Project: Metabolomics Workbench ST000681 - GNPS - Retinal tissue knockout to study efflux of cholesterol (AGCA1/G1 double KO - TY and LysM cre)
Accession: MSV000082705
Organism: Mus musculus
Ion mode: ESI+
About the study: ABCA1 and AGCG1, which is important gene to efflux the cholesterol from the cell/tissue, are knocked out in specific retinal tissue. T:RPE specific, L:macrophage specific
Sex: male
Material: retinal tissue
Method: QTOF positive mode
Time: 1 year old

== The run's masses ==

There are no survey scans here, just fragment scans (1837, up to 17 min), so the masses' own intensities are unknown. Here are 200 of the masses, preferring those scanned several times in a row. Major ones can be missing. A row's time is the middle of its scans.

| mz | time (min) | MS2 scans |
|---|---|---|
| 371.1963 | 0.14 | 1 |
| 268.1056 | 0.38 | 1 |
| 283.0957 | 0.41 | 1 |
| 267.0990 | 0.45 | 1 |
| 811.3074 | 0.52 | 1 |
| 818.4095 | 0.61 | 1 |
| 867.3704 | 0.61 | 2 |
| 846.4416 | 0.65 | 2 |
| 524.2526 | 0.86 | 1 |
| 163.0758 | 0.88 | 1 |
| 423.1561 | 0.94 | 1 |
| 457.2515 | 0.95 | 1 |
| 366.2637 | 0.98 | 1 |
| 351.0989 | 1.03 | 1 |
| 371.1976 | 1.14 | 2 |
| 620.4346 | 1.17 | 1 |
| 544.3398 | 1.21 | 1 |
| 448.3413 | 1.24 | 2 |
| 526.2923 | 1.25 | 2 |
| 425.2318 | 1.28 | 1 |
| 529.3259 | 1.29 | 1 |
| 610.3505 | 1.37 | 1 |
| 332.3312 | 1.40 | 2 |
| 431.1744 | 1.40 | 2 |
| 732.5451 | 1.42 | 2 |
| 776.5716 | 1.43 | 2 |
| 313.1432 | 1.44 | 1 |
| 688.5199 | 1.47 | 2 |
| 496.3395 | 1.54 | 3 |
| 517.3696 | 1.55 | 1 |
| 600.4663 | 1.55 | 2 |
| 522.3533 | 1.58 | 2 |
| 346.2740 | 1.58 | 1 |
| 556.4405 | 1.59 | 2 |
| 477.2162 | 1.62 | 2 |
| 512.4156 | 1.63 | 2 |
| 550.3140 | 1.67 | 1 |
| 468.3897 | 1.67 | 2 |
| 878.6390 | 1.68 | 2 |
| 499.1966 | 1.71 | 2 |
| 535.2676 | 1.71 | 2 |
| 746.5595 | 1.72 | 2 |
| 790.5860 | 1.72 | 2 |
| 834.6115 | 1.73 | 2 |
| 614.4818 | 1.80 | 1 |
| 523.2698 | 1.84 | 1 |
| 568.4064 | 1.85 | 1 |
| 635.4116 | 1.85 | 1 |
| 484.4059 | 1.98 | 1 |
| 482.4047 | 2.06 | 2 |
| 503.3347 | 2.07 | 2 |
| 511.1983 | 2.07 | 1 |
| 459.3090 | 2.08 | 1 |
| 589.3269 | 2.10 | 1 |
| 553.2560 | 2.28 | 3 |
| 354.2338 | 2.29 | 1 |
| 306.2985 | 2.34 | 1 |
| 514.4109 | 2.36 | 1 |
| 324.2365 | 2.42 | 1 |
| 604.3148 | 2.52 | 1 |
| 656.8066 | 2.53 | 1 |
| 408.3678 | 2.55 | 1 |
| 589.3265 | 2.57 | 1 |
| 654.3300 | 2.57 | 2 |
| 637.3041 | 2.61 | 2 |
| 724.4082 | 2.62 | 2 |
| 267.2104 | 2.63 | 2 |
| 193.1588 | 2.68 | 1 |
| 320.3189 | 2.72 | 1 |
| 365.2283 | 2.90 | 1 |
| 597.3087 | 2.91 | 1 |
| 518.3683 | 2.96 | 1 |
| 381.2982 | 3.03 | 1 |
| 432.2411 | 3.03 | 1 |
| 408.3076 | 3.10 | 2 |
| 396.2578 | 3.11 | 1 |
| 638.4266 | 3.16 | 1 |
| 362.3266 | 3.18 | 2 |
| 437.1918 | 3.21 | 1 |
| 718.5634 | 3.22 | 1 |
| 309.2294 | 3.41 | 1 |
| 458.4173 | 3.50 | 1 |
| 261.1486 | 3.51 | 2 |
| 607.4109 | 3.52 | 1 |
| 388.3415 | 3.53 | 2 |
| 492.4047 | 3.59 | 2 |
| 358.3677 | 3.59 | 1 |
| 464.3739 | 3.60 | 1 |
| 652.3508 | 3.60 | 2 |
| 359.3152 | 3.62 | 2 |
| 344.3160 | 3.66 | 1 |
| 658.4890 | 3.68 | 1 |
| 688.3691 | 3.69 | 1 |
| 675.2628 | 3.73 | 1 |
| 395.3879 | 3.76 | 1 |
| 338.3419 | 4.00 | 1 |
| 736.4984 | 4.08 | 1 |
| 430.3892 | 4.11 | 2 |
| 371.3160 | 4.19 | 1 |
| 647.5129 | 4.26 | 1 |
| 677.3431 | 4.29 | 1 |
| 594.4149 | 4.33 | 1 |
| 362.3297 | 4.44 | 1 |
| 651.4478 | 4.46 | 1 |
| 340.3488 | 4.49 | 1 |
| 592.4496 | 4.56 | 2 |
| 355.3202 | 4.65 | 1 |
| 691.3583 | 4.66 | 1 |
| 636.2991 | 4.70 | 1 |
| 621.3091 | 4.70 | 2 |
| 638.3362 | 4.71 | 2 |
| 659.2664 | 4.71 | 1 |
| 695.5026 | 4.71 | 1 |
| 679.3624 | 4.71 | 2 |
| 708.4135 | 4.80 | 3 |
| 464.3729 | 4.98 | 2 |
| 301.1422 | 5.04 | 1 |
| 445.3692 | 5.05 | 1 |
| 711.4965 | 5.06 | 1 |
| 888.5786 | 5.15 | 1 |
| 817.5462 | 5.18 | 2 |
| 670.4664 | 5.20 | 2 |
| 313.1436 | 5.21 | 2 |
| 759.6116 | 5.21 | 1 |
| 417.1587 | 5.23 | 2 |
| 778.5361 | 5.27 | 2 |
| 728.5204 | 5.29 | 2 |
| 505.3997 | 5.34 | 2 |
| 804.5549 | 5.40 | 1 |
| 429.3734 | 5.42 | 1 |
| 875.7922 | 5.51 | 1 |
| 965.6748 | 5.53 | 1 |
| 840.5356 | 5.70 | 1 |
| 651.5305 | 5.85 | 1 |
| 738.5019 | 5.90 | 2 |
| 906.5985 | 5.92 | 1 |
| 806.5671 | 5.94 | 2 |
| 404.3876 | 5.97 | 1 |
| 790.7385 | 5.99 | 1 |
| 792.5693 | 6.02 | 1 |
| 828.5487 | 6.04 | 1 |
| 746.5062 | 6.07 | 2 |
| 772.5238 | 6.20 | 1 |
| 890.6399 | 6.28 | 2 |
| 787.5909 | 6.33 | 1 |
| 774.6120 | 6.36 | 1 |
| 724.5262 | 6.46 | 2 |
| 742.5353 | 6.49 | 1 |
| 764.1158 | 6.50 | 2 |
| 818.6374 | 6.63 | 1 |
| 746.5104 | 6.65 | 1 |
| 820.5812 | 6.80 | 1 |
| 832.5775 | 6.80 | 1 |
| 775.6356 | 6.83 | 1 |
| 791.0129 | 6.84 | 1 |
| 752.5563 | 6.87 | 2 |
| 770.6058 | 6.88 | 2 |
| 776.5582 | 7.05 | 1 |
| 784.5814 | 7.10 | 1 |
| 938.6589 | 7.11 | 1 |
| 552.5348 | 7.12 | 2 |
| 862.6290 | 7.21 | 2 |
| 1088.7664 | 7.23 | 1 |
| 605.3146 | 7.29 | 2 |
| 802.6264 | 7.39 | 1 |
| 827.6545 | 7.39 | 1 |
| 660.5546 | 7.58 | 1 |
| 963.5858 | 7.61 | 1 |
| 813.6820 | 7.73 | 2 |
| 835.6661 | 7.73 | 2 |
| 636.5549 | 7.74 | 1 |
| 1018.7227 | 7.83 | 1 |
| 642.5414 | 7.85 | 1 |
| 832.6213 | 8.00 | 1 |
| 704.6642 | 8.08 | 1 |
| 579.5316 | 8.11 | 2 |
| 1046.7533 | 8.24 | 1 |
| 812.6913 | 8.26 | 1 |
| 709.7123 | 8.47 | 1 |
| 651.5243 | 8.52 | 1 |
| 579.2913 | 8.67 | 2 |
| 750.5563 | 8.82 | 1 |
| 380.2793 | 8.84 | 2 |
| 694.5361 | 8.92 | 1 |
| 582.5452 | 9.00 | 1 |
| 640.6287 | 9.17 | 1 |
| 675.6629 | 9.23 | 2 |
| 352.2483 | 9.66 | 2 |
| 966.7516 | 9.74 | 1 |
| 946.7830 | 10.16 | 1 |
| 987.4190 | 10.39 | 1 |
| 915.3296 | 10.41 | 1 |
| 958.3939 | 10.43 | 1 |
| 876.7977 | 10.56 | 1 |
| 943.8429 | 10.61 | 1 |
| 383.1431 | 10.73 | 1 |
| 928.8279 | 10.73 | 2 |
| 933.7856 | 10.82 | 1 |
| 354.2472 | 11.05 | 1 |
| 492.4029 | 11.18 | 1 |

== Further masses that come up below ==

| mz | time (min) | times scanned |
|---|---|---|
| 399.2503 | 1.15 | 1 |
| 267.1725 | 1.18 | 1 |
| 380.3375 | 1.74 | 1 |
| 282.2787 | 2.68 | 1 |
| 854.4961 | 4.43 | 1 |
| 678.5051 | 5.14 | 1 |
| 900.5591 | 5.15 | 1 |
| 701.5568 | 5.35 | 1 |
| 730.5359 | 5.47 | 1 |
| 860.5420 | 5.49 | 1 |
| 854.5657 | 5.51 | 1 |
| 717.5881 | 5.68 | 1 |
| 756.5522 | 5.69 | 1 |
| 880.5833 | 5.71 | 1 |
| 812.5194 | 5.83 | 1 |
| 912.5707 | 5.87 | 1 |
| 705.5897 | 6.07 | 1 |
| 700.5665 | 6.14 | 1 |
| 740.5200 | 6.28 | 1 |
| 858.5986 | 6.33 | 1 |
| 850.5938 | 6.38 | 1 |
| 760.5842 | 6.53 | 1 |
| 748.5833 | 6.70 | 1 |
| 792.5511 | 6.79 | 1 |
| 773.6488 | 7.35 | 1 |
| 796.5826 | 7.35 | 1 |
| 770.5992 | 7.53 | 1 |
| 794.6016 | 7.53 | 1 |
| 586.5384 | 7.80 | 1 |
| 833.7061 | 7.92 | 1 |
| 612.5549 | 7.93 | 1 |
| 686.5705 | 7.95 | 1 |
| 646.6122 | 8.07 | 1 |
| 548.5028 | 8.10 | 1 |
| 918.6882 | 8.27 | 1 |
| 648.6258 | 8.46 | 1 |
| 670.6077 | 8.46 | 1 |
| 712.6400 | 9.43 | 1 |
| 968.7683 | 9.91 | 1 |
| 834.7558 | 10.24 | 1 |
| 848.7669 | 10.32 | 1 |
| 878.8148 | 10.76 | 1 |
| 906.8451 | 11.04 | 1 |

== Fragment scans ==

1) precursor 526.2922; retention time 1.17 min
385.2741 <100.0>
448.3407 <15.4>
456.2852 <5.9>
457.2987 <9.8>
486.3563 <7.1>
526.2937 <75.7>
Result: Level 3: LPE 22:6 | C27H44NO7P | [M+H]+.
Annotated peaks:
m/z 526.2937 C27H45NO7P+ precursor
m/z 456.2852 C24H43NO5P+ (C3H2O2 lost)
m/z 385.2741 C25H37O3+

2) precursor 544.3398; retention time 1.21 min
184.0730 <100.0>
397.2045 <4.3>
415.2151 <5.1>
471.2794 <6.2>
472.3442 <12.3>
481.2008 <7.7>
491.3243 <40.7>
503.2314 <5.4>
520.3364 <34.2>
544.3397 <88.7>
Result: Tentatively the lipid LPC 20:4 (C28H50NO7P, [M+H]+).
Annotated peaks:
m/z 544.3397 C28H51NO7P+ precursor
m/z 184.0730 C5H15NO4P+

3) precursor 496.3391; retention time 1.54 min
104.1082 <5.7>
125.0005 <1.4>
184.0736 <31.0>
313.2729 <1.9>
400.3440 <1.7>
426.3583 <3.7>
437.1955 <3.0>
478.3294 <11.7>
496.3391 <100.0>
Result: LPC 16:0, C24H50NO7P, [M+H]+; lysophosphatidylcholine by its class-specific fragments. The spectrum gives chain length, not branching or attachment site.
Annotated peaks:
m/z 496.3391 C24H51NO7P+ precursor
m/z 478.3294 C24H49NO6P+ (H2O lost)
m/z 400.3440 C23H46NO4+ (CH5O3P lost)
m/z 313.2729 C19H37O3+
m/z 184.0736 C5H15NO4P+
m/z 125.0005 C2H6O4P+
m/z 104.1082 C5H14NO+

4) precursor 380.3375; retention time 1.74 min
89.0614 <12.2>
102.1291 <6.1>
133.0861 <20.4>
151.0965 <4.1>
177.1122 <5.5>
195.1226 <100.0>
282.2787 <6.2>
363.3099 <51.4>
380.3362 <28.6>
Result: Likely 3,6,9,12-Tetraoxatetracosan-1-ol, CCCCCCCCCCCCOCCOCCOCCOCCO or a close isomer (C20H42O5, [M+NH4]+).
Annotated peaks:
m/z 380.3362 C20H46NO5+ precursor
m/z 363.3099 C20H43O5+ (NH3 lost)
m/z 282.2787 C18H36NO+
m/z 195.1226 C8H19O5+
m/z 151.0965 C6H15O4+

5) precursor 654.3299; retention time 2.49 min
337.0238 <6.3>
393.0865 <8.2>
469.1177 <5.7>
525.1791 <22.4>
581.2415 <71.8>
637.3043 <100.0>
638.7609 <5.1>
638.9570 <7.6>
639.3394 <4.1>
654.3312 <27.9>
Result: Tentatively CC(C)(C)c1ccc(OP2(=O)OCC3(CO2)COP(=O)(Oc2ccc(C(C)(C)C)cc2C(C)(C)C)OC3)c(C(C)(C)C)c1 (C33H50O8P2, [M+NH4]+).
Structure candidates for C33H50O8P2 [M+NH4]+, most likely first:
CC(C)(C)c1ccc(OP2(=O)OCC3(CO2)COP(=O)(Oc2ccc(C(C)(C)C)cc2C(C)(C)C)OC3)c(C(C)(C)C)c1: 0.63
none of these: 0.37
Annotated peaks:
m/z 654.3312 C33H54NO8P2+ precursor
m/z 637.3043 C33H51O8P2+ (NH3 lost)
m/z 581.2415 C29H43O8P2+ (C4H11N lost)
m/z 525.1791 C25H35O8P2+
m/z 469.1177 C21H27O8P2+
m/z 393.0865 C15H23O8P2+
m/z 337.0238 C11H15O8P2+

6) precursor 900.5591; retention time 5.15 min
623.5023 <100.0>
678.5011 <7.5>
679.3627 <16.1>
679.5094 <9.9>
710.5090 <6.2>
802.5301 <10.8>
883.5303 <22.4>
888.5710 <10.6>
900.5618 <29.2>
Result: Lipid: PI 38:6 (C47H79O13P, [M+NH4]+).
Annotated peaks:
m/z 900.5618 C47H83NO13P+ precursor
m/z 883.5303 C47H80O13P+ (NH3 lost)
m/z 679.5094 C40H72O6P+

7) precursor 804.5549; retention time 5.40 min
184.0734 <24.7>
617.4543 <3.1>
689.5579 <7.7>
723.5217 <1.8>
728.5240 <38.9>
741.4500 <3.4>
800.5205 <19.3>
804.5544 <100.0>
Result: Level 3: PC 38:7 | C46H78NO8P | [M+H]+. Sum composition; the individual chains are not resolved.
Annotated peaks:
m/z 804.5544 C46H79NO8P+ precursor
m/z 728.5240 C40H75NO8P+ (C6H4 lost)
m/z 617.4543 C34H66O7P+
m/z 184.0734 C5H15NO4P+

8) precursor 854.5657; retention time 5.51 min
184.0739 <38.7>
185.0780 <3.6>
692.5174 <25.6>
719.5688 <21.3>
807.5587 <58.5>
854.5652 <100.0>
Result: [M+H]+ of PC 42:10, C50H80NO8P (rule-based lipid annotation).
Annotated peaks:
m/z 854.5652 C50H81NO8P+ precursor
m/z 807.5587 C49H78NO6P+•
m/z 692.5174 C44H71NO3P+
m/z 184.0739 C5H15NO4P+

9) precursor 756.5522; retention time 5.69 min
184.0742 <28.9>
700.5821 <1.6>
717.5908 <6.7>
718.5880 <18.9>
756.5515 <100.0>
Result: Level 3: PC 34:3 | C42H78NO8P | [M+H]+.
Annotated peaks:
m/z 756.5515 C42H79NO8P+ precursor
m/z 184.0742 C5H15NO4P+

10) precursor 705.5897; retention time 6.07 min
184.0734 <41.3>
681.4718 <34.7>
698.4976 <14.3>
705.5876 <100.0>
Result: Fragments are those of a sphingomyelin. Mass fits SM 34:0;O2, C39H81N2O6P, as [M+H]+. Only the total of carbons and double bonds is known.
Annotated peaks:
m/z 705.5876 C39H82N2O6P+ precursor
m/z 184.0734 C5H15NO4P+

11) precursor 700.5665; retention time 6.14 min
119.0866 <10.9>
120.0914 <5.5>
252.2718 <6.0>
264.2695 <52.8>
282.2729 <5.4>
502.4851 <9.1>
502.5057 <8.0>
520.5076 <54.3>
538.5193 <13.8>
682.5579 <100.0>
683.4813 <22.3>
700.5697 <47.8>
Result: HexCer 18:1;O2/16:0, C40H77NO8, [M+H]+; hexosylceramide by its class-specific fragments.
Annotated peaks:
m/z 700.5697 C40H78NO8+ precursor
m/z 538.5193 C34H68NO3+
m/z 520.5076 C34H66NO2+
m/z 502.4851 C30H64NO4+
m/z 264.2695 C18H34N+
m/z 119.0866 C9H11+

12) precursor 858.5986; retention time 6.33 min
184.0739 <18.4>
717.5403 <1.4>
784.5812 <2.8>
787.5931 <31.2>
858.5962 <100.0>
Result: PC 42:8, C50H84NO8P, [M+H]+; phosphatidylcholine by its class-specific fragments.
Annotated peaks:
m/z 858.5962 C50H85NO8P+ precursor
m/z 184.0739 C5H15NO4P+

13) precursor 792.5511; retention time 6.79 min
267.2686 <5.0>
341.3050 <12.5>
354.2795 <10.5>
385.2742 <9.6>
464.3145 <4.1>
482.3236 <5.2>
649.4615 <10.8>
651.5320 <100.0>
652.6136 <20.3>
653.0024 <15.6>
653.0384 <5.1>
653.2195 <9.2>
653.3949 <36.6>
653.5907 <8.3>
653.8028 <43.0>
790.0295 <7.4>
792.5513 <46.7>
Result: PE 40:6, C45H78NO8P, [M+H]+; phosphatidylethanolamine by its class-specific fragments. Sum composition; the individual chains are not resolved.
Annotated peaks:
m/z 792.5513 C45H79NO8P+ precursor
m/z 653.5907 C44H77O3+
m/z 649.4615 C38H66O6P+
m/z 482.3236 C23H49NO7P+
m/z 464.3145 C23H47NO6P+
m/z 341.3050 C21H41O3+
m/z 267.2686 C18H35O+

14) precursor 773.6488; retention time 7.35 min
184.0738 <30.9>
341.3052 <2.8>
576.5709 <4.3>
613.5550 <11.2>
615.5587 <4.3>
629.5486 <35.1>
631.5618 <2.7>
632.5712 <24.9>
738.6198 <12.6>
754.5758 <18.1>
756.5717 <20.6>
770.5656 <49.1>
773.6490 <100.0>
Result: Lipid: SM 39:1;O2 (C44H89N2O6P, [M+H]+).
Annotated peaks:
m/z 773.6490 C44H90N2O6P+ precursor
m/z 738.6198 C44H85NO5P+ (H2O + NH3 lost)
m/z 576.5709 C38H74NO2+
m/z 341.3052 C21H41O3+
m/z 184.0738 C5H15NO4P+

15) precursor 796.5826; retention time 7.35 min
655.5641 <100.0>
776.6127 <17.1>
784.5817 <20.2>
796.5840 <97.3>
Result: Level 3: PE 40:4 | C45H82NO8P | [M+H]+.
Annotated peaks:
m/z 796.5840 C45H83NO8P+ precursor
m/z 655.5641 C43H75O4+

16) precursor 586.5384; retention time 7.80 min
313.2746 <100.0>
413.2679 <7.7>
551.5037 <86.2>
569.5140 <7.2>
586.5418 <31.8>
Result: [M+NH4]+ of DG 16:0_16:0, C35H68O5 (rule-based lipid annotation). Branching and the place of the chain on the backbone are not determined.
Annotated peaks:
m/z 586.5418 C35H72NO5+ precursor
m/z 569.5140 C35H69O5+ (NH3 lost)
m/z 551.5037 C35H67O4+ (H2O + NH3 lost)
m/z 313.2746 C19H37O3+

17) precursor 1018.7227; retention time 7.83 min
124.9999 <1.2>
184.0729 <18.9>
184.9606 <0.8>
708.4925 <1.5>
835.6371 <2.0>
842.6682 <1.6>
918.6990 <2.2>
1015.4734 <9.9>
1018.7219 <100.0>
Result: Lipid PC 54:12 (C62H100NO8P, [M+H]+); chains and positions are not fixed.
Annotated peaks:
m/z 1018.7219 C62H101NO8P+ precursor
m/z 184.0729 C5H15NO4P+
m/z 124.9999 C2H6O4P+

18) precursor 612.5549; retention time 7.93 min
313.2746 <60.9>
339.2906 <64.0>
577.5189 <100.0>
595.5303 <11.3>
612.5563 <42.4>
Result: Level 3: DG 16:0_18:1 | C37H70O5 | [M+NH4]+.
Annotated peaks:
m/z 612.5563 C37H74NO5+ precursor
m/z 595.5303 C37H71O5+ (NH3 lost)
m/z 577.5189 C37H69O4+ (H2O + NH3 lost)
m/z 339.2906 C21H39O3+
m/z 313.2746 C19H37O3+

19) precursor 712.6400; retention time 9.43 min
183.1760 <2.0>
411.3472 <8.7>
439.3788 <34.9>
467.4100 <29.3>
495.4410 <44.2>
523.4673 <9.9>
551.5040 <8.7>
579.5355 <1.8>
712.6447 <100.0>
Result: Lipid: TG 40:0 (C43H82O6, [M+NH4]+).
Annotated peaks:
m/z 712.6447 C43H86NO6+ precursor
m/z 579.5355 C37H71O4+
m/z 551.5040 C35H67O4+
m/z 495.4410 C31H59O4+
m/z 467.4100 C29H55O4+
m/z 439.3788 C27H51O4+
m/z 411.3472 C25H47O4+
m/z 183.1760 C12H23O+

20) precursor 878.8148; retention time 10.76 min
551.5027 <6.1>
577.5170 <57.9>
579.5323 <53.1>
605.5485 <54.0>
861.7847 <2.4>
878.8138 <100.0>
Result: Level 3: TG 52:1 | C55H104O6 | [M+NH4]+. Sum composition; the individual chains are not resolved.
Annotated peaks:
m/z 878.8138 C55H108NO6+ precursor
m/z 605.5485 C39H73O4+
m/z 579.5323 C37H71O4+
m/z 577.5170 C37H69O4+
m/z 551.5027 C35H67O4+

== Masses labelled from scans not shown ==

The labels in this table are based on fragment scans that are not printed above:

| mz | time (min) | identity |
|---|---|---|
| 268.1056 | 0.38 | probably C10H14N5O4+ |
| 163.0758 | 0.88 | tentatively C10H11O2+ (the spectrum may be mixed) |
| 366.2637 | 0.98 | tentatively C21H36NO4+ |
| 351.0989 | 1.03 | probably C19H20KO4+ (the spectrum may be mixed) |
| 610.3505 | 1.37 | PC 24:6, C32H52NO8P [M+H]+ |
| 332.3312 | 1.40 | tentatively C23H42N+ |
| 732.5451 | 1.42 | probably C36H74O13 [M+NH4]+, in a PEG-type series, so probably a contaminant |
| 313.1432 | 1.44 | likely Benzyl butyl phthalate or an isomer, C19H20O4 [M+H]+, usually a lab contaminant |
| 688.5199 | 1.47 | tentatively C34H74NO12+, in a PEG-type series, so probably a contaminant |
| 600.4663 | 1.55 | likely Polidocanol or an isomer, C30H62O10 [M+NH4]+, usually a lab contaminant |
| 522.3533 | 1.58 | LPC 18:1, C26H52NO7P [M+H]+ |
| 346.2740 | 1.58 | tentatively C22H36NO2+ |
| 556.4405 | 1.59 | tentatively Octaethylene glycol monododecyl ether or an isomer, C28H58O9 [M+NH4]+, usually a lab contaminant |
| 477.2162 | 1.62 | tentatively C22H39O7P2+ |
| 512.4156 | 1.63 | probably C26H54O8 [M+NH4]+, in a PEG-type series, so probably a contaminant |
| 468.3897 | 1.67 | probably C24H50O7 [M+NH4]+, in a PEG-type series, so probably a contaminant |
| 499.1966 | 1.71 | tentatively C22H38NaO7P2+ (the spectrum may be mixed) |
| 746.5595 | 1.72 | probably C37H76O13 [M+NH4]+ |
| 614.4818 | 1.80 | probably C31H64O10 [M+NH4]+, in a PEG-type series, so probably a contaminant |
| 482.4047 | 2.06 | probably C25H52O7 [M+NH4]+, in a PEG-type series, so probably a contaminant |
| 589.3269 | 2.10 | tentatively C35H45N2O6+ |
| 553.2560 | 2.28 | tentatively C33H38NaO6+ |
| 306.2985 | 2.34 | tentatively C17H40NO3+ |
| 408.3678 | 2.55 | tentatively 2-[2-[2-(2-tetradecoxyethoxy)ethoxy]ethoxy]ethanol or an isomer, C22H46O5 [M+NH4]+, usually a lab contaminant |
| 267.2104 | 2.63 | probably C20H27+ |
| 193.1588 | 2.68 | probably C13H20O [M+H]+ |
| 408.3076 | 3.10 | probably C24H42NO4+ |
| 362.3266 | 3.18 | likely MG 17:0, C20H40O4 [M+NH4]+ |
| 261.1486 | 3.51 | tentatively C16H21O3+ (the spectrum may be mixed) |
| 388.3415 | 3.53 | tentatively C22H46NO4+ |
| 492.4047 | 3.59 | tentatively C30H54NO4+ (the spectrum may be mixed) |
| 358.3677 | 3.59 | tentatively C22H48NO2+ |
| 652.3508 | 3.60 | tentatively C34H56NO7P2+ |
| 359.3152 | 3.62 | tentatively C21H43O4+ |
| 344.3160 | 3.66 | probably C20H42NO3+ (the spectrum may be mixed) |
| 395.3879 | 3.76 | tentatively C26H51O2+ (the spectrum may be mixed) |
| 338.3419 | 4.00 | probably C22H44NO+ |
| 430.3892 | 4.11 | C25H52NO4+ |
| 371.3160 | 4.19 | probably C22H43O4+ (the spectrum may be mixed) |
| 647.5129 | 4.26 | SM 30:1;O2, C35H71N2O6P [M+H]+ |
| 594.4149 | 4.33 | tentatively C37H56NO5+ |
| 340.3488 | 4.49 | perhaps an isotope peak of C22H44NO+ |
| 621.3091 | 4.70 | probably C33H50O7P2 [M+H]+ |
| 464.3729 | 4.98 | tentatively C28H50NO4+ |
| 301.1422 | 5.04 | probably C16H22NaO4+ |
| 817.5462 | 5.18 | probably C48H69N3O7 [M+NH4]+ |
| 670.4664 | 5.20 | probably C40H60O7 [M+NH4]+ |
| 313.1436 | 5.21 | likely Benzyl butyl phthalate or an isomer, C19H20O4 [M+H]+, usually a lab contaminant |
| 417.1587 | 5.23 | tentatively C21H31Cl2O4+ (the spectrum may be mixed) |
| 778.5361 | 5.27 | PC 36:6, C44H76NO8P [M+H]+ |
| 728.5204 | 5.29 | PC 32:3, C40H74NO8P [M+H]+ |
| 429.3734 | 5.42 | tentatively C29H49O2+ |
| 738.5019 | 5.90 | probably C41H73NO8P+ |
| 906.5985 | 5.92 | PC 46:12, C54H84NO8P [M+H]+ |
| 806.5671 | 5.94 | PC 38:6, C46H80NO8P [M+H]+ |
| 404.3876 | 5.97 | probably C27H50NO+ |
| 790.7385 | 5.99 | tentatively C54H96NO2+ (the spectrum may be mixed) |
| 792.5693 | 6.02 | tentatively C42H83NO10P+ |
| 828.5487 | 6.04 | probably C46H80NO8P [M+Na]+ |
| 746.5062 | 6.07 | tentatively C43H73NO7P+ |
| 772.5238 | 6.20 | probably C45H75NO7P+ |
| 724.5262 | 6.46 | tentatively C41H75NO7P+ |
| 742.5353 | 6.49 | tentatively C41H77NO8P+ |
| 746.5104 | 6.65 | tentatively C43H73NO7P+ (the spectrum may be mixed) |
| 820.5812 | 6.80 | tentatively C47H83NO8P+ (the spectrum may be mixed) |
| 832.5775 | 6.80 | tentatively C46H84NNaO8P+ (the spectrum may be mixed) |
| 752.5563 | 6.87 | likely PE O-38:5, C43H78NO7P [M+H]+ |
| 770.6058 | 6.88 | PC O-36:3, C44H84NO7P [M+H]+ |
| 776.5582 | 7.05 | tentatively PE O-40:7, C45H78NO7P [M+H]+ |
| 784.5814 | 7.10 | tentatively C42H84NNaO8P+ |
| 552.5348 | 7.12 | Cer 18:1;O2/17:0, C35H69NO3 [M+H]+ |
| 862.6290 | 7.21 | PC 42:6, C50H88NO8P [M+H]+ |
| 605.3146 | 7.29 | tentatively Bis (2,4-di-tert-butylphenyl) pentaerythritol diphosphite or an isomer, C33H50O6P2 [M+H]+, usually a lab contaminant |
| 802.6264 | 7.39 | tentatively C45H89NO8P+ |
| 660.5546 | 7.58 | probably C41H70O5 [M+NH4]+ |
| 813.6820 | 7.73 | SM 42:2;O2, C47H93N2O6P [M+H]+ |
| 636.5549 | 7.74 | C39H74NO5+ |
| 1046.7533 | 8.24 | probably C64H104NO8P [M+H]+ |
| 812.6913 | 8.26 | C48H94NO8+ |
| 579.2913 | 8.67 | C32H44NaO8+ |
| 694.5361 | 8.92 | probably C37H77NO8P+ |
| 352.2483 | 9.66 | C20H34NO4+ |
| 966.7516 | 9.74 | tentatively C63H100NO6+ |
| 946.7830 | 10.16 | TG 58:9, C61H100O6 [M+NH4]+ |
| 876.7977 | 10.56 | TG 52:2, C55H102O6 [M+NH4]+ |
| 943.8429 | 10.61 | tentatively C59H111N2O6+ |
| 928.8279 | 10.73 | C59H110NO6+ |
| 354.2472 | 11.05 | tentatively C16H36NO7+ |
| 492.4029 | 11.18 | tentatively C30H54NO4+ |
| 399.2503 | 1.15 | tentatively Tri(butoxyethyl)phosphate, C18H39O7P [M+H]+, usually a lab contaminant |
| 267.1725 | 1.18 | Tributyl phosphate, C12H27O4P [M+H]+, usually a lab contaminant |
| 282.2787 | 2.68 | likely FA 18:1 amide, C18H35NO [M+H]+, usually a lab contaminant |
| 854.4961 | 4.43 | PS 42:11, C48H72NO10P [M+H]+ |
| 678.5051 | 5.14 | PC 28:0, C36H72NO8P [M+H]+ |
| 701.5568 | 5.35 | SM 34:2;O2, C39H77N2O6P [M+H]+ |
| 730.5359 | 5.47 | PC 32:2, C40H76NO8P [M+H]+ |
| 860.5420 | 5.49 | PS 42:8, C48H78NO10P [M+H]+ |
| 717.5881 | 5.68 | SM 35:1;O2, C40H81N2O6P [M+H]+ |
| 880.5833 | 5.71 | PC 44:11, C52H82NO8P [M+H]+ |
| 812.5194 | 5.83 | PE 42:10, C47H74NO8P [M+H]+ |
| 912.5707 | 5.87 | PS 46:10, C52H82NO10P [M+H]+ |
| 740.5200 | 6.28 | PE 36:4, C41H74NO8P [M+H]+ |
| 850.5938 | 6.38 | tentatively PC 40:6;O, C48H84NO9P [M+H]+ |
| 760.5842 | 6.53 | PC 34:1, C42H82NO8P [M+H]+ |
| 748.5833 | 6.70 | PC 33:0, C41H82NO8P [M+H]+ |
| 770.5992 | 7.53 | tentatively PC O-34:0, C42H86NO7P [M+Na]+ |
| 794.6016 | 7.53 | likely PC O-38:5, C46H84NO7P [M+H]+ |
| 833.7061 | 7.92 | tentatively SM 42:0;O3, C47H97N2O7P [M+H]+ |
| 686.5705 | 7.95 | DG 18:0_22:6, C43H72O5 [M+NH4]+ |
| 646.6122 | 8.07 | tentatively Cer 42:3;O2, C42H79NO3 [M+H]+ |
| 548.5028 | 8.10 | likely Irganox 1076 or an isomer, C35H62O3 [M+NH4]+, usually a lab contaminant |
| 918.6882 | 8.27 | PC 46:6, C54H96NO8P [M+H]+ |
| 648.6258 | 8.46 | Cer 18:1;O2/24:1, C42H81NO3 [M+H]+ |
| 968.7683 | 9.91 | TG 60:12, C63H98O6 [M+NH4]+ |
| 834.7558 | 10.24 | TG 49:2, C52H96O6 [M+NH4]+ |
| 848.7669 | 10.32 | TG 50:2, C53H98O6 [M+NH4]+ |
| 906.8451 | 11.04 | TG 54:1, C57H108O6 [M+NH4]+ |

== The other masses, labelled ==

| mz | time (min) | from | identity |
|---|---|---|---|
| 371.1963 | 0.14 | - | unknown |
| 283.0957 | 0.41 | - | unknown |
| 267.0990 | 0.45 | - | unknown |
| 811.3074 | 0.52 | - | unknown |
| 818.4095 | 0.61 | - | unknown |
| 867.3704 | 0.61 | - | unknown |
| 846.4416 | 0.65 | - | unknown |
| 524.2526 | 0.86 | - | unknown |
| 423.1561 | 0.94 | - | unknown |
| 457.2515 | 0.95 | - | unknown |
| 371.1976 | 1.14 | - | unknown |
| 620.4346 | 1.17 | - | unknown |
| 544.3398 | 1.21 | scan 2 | tentatively LPC 20:4, C28H50NO7P [M+H]+ |
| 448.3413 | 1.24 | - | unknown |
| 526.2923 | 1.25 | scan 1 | LPE 22:6, C27H44NO7P [M+H]+ |
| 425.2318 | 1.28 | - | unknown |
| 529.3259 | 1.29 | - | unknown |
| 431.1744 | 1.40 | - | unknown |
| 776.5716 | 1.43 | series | probably an ethoxylated polymer, one of a series 44.026 Da apart in neutral mass |
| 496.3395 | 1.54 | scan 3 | LPC 16:0, C24H50NO7P [M+H]+ |
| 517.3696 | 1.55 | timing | probably [M+Na]+ of the molecule that gives 512.4156 (C26H54O8), in a PEG-type series, so probably a contaminant |
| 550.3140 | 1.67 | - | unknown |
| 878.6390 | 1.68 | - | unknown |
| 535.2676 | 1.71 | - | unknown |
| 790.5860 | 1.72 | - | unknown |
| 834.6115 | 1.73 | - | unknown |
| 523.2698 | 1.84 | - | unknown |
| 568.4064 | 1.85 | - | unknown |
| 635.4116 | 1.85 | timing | probably [M+K]+ of the molecule that gives 614.4818 (C31H64O10), in a PEG-type series, so probably a contaminant |
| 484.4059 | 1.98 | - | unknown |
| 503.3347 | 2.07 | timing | probably [M+K]+ of the molecule that gives 482.4047 (C25H52O7), in a PEG-type series, so probably a contaminant |
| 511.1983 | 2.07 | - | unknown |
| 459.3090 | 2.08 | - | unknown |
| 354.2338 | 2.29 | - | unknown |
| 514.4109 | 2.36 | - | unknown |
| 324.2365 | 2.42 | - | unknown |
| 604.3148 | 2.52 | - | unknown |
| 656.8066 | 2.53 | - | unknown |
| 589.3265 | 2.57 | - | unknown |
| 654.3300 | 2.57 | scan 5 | tentatively CC(C)(C)c1ccc(OP2(=O)OCC3(CO2)COP(=O)(Oc2ccc(C(C)(C)C)cc2C(C)(C)C)OC3)c(C(C)(C)C)c1, C33H50O8P2 [M+NH4]+, usually a lab contaminant |
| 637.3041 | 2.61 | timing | probably [M+H]+ of the molecule that gives 654.3300 (C33H50O8P2), usually a lab contaminant |
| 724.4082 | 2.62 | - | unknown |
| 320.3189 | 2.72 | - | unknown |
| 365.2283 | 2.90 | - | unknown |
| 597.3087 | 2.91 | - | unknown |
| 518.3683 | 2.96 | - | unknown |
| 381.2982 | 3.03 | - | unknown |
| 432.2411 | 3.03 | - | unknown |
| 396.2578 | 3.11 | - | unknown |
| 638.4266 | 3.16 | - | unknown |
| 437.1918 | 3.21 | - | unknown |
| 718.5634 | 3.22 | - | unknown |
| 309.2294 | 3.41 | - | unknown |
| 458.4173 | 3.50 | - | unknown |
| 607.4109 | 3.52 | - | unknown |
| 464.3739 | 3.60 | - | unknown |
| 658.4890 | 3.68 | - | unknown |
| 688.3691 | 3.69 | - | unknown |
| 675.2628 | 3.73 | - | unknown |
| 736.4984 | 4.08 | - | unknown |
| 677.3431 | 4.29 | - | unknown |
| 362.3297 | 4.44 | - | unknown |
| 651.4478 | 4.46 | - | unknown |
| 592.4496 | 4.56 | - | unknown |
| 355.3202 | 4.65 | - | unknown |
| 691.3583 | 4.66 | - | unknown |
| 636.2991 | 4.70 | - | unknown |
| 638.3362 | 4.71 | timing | probably [M+NH4]+ of the molecule that gives 621.3091 (C33H50O7P2) |
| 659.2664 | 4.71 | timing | probably [M+K]+ of the molecule that gives 621.3091 (C33H50O7P2) |
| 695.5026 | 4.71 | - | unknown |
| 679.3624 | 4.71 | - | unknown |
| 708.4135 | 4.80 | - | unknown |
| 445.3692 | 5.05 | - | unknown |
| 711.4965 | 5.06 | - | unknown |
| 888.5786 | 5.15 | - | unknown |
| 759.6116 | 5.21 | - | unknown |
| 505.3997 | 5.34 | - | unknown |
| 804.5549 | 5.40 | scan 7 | PC 38:7, C46H78NO8P [M+H]+ |
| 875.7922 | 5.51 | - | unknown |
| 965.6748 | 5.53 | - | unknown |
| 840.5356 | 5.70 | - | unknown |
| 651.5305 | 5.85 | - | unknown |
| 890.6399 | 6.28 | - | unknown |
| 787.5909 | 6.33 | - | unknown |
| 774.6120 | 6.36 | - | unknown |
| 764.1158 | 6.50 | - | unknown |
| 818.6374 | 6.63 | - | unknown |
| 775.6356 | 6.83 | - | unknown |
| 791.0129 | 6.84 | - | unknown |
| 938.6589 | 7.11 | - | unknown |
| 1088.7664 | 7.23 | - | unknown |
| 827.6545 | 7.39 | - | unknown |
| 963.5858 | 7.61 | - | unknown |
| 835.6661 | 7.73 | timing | probably [M+Na]+ of the molecule that gives 813.6820 (SM 42:2;O2) |
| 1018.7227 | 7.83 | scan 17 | PC 54:12, C62H100NO8P [M+H]+ |
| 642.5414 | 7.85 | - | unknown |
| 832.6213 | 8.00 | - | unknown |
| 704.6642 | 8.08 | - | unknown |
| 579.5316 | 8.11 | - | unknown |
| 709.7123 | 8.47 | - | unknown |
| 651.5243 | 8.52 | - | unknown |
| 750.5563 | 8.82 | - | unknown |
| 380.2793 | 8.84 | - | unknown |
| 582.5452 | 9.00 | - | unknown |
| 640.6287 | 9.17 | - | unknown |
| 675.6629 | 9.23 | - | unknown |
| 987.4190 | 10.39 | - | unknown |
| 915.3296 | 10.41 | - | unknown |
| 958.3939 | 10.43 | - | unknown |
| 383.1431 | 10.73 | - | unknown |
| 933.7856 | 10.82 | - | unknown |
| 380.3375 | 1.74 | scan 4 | likely 3,6,9,12-Tetraoxatetracosan-1-ol or an isomer, C20H42O5 [M+NH4]+, usually a lab contaminant |
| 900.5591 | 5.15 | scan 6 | PI 38:6, C47H79O13P [M+NH4]+ |
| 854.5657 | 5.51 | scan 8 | PC 42:10, C50H80NO8P [M+H]+ |
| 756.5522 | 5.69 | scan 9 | PC 34:3, C42H78NO8P [M+H]+ |
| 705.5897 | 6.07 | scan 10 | SM 34:0;O2, C39H81N2O6P [M+H]+ |
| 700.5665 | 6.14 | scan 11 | HexCer 18:1;O2/16:0, C40H77NO8 [M+H]+ |
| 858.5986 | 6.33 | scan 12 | PC 42:8, C50H84NO8P [M+H]+ |
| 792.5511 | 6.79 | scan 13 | PE 40:6, C45H78NO8P [M+H]+ |
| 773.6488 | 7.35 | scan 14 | SM 39:1;O2, C44H89N2O6P [M+H]+ |
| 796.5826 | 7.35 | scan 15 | PE 40:4, C45H82NO8P [M+H]+ |
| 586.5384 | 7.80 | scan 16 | DG 16:0_16:0, C35H68O5 [M+NH4]+ |
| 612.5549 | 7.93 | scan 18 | DG 16:0_18:1, C37H70O5 [M+NH4]+ |
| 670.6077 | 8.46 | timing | probably [M+Na]+ of the molecule that gives 648.6258 (Cer 18:1;O2/24:1) |
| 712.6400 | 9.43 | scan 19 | TG 40:0, C43H82O6 [M+NH4]+ |
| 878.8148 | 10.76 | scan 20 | TG 52:1, C55H104O6 [M+NH4]+ |

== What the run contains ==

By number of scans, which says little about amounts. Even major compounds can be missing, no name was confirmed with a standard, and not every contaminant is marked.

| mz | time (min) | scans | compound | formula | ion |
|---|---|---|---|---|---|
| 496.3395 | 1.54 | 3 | LPC 16:0 | C24H50NO7P | [M+H]+ |
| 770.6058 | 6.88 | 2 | PC O-36:3 | C44H84NO7P | [M+H]+ |
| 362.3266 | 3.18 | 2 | likely MG 17:0 | C20H40O4 | [M+NH4]+ |
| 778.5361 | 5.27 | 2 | PC 36:6 | C44H76NO8P | [M+H]+ |
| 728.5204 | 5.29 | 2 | PC 32:3 | C40H74NO8P | [M+H]+ |
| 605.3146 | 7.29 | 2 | tentatively Bis (2,4-di-tert-butylphenyl) pentaerythritol diphosphite or an isomer, usually a lab contaminant | C33H50O6P2 | [M+H]+ |
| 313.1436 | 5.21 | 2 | likely Benzyl butyl phthalate or an isomer, usually a lab contaminant | C19H20O4 | [M+H]+ |
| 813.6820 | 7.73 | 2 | SM 42:2;O2 | C47H93N2O6P | [M+H]+ |
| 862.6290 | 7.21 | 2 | PC 42:6 | C50H88NO8P | [M+H]+ |
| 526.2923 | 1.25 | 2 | LPE 22:6 | C27H44NO7P | [M+H]+ |
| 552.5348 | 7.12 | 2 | Cer 18:1;O2/17:0 | C35H69NO3 | [M+H]+ |
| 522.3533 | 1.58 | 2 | LPC 18:1 | C26H52NO7P | [M+H]+ |
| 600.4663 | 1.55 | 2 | likely Polidocanol or an isomer, usually a lab contaminant | C30H62O10 | [M+NH4]+ |
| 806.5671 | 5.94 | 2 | PC 38:6 | C46H80NO8P | [M+H]+ |
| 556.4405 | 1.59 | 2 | tentatively Octaethylene glycol monododecyl ether or an isomer, usually a lab contaminant | C28H58O9 | [M+NH4]+ |
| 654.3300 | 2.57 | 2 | tentatively CC(C)(C)c1ccc(OP2(=O)OCC3(CO2)COP(=O)(Oc2ccc(C(C)(C)C)cc2C(C)(C)C)OC3)c(C(C)(C)C)c1, usually a lab contaminant | C33H50O8P2 | [M+NH4]+ |
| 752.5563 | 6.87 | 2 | likely PE O-38:5 | C43H78NO7P | [M+H]+ |
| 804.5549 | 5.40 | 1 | PC 38:7 | C46H78NO8P | [M+H]+ |
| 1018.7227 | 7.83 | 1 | PC 54:12 | C62H100NO8P | [M+H]+ |
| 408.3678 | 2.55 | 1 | tentatively 2-[2-[2-(2-tetradecoxyethoxy)ethoxy]ethoxy]ethanol or an isomer, usually a lab contaminant | C22H46O5 | [M+NH4]+ |
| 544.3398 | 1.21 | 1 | tentatively LPC 20:4 | C28H50NO7P | [M+H]+ |
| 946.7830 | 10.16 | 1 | TG 58:9 | C61H100O6 | [M+NH4]+ |
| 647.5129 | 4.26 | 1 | SM 30:1;O2 | C35H71N2O6P | [M+H]+ |
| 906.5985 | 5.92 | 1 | PC 46:12 | C54H84NO8P | [M+H]+ |
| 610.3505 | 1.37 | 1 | PC 24:6 | C32H52NO8P | [M+H]+ |
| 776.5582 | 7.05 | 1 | tentatively PE O-40:7 | C45H78NO7P | [M+H]+ |
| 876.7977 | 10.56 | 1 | TG 52:2 | C55H102O6 | [M+NH4]+ |
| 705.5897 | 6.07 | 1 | SM 34:0;O2 | C39H81N2O6P | [M+H]+ |
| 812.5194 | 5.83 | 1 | PE 42:10 | C47H74NO8P | [M+H]+ |
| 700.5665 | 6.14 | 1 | HexCer 18:1;O2/16:0 | C40H77NO8 | [M+H]+ |
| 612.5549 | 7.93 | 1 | DG 16:0_18:1 | C37H70O5 | [M+NH4]+ |
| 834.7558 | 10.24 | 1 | TG 49:2 | C52H96O6 | [M+NH4]+ |
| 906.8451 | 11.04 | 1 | TG 54:1 | C57H108O6 | [M+NH4]+ |
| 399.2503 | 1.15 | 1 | tentatively Tri(butoxyethyl)phosphate, usually a lab contaminant | C18H39O7P | [M+H]+ |
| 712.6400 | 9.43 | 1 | TG 40:0 | C43H82O6 | [M+NH4]+ |
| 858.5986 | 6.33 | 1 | PC 42:8 | C50H84NO8P | [M+H]+ |
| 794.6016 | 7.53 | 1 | likely PC O-38:5 | C46H84NO7P | [M+H]+ |
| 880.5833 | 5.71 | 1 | PC 44:11 | C52H82NO8P | [M+H]+ |
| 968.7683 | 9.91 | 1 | TG 60:12 | C63H98O6 | [M+NH4]+ |
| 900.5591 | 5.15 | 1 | PI 38:6 | C47H79O13P | [M+NH4]+ |
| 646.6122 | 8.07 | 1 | tentatively Cer 42:3;O2 | C42H79NO3 | [M+H]+ |
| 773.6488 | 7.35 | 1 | SM 39:1;O2 | C44H89N2O6P | [M+H]+ |
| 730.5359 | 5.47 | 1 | PC 32:2 | C40H76NO8P | [M+H]+ |
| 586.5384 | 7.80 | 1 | DG 16:0_16:0 | C35H68O5 | [M+NH4]+ |
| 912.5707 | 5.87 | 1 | PS 46:10 | C52H82NO10P | [M+H]+ |
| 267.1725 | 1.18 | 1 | Tributyl phosphate, usually a lab contaminant | C12H27O4P | [M+H]+ |
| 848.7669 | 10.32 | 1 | TG 50:2 | C53H98O6 | [M+NH4]+ |
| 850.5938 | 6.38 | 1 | tentatively PC 40:6;O | C48H84NO9P | [M+H]+ |
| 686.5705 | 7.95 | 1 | DG 18:0_22:6 | C43H72O5 | [M+NH4]+ |
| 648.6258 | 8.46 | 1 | Cer 18:1;O2/24:1 | C42H81NO3 | [M+H]+ |
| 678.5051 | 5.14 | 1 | PC 28:0 | C36H72NO8P | [M+H]+ |
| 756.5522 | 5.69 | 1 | PC 34:3 | C42H78NO8P | [M+H]+ |
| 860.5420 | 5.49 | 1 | PS 42:8 | C48H78NO10P | [M+H]+ |
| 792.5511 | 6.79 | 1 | PE 40:6 | C45H78NO8P | [M+H]+ |
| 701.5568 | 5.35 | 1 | SM 34:2;O2 | C39H77N2O6P | [M+H]+ |
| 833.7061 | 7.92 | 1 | tentatively SM 42:0;O3 | C47H97N2O7P | [M+H]+ |
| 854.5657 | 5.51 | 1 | PC 42:10 | C50H80NO8P | [M+H]+ |
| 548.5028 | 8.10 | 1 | likely Irganox 1076 or an isomer, usually a lab contaminant | C35H62O3 | [M+NH4]+ |
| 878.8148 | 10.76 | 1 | TG 52:1 | C55H104O6 | [M+NH4]+ |
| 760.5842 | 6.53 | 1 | PC 34:1 | C42H82NO8P | [M+H]+ |
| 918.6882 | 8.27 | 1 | PC 46:6 | C54H96NO8P | [M+H]+ |
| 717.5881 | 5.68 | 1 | SM 35:1;O2 | C40H81N2O6P | [M+H]+ |
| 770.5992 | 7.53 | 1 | tentatively PC O-34:0 | C42H86NO7P | [M+Na]+ |
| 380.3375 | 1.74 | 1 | likely 3,6,9,12-Tetraoxatetracosan-1-ol or an isomer, usually a lab contaminant | C20H42O5 | [M+NH4]+ |
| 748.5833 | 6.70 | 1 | PC 33:0 | C41H82NO8P | [M+H]+ |
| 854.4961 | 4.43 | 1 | PS 42:11 | C48H72NO10P | [M+H]+ |
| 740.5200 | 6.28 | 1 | PE 36:4 | C41H74NO8P | [M+H]+ |
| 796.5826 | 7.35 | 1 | PE 40:4 | C45H82NO8P | [M+H]+ |
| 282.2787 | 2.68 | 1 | likely FA 18:1 amide, usually a lab contaminant | C18H35NO | [M+H]+ |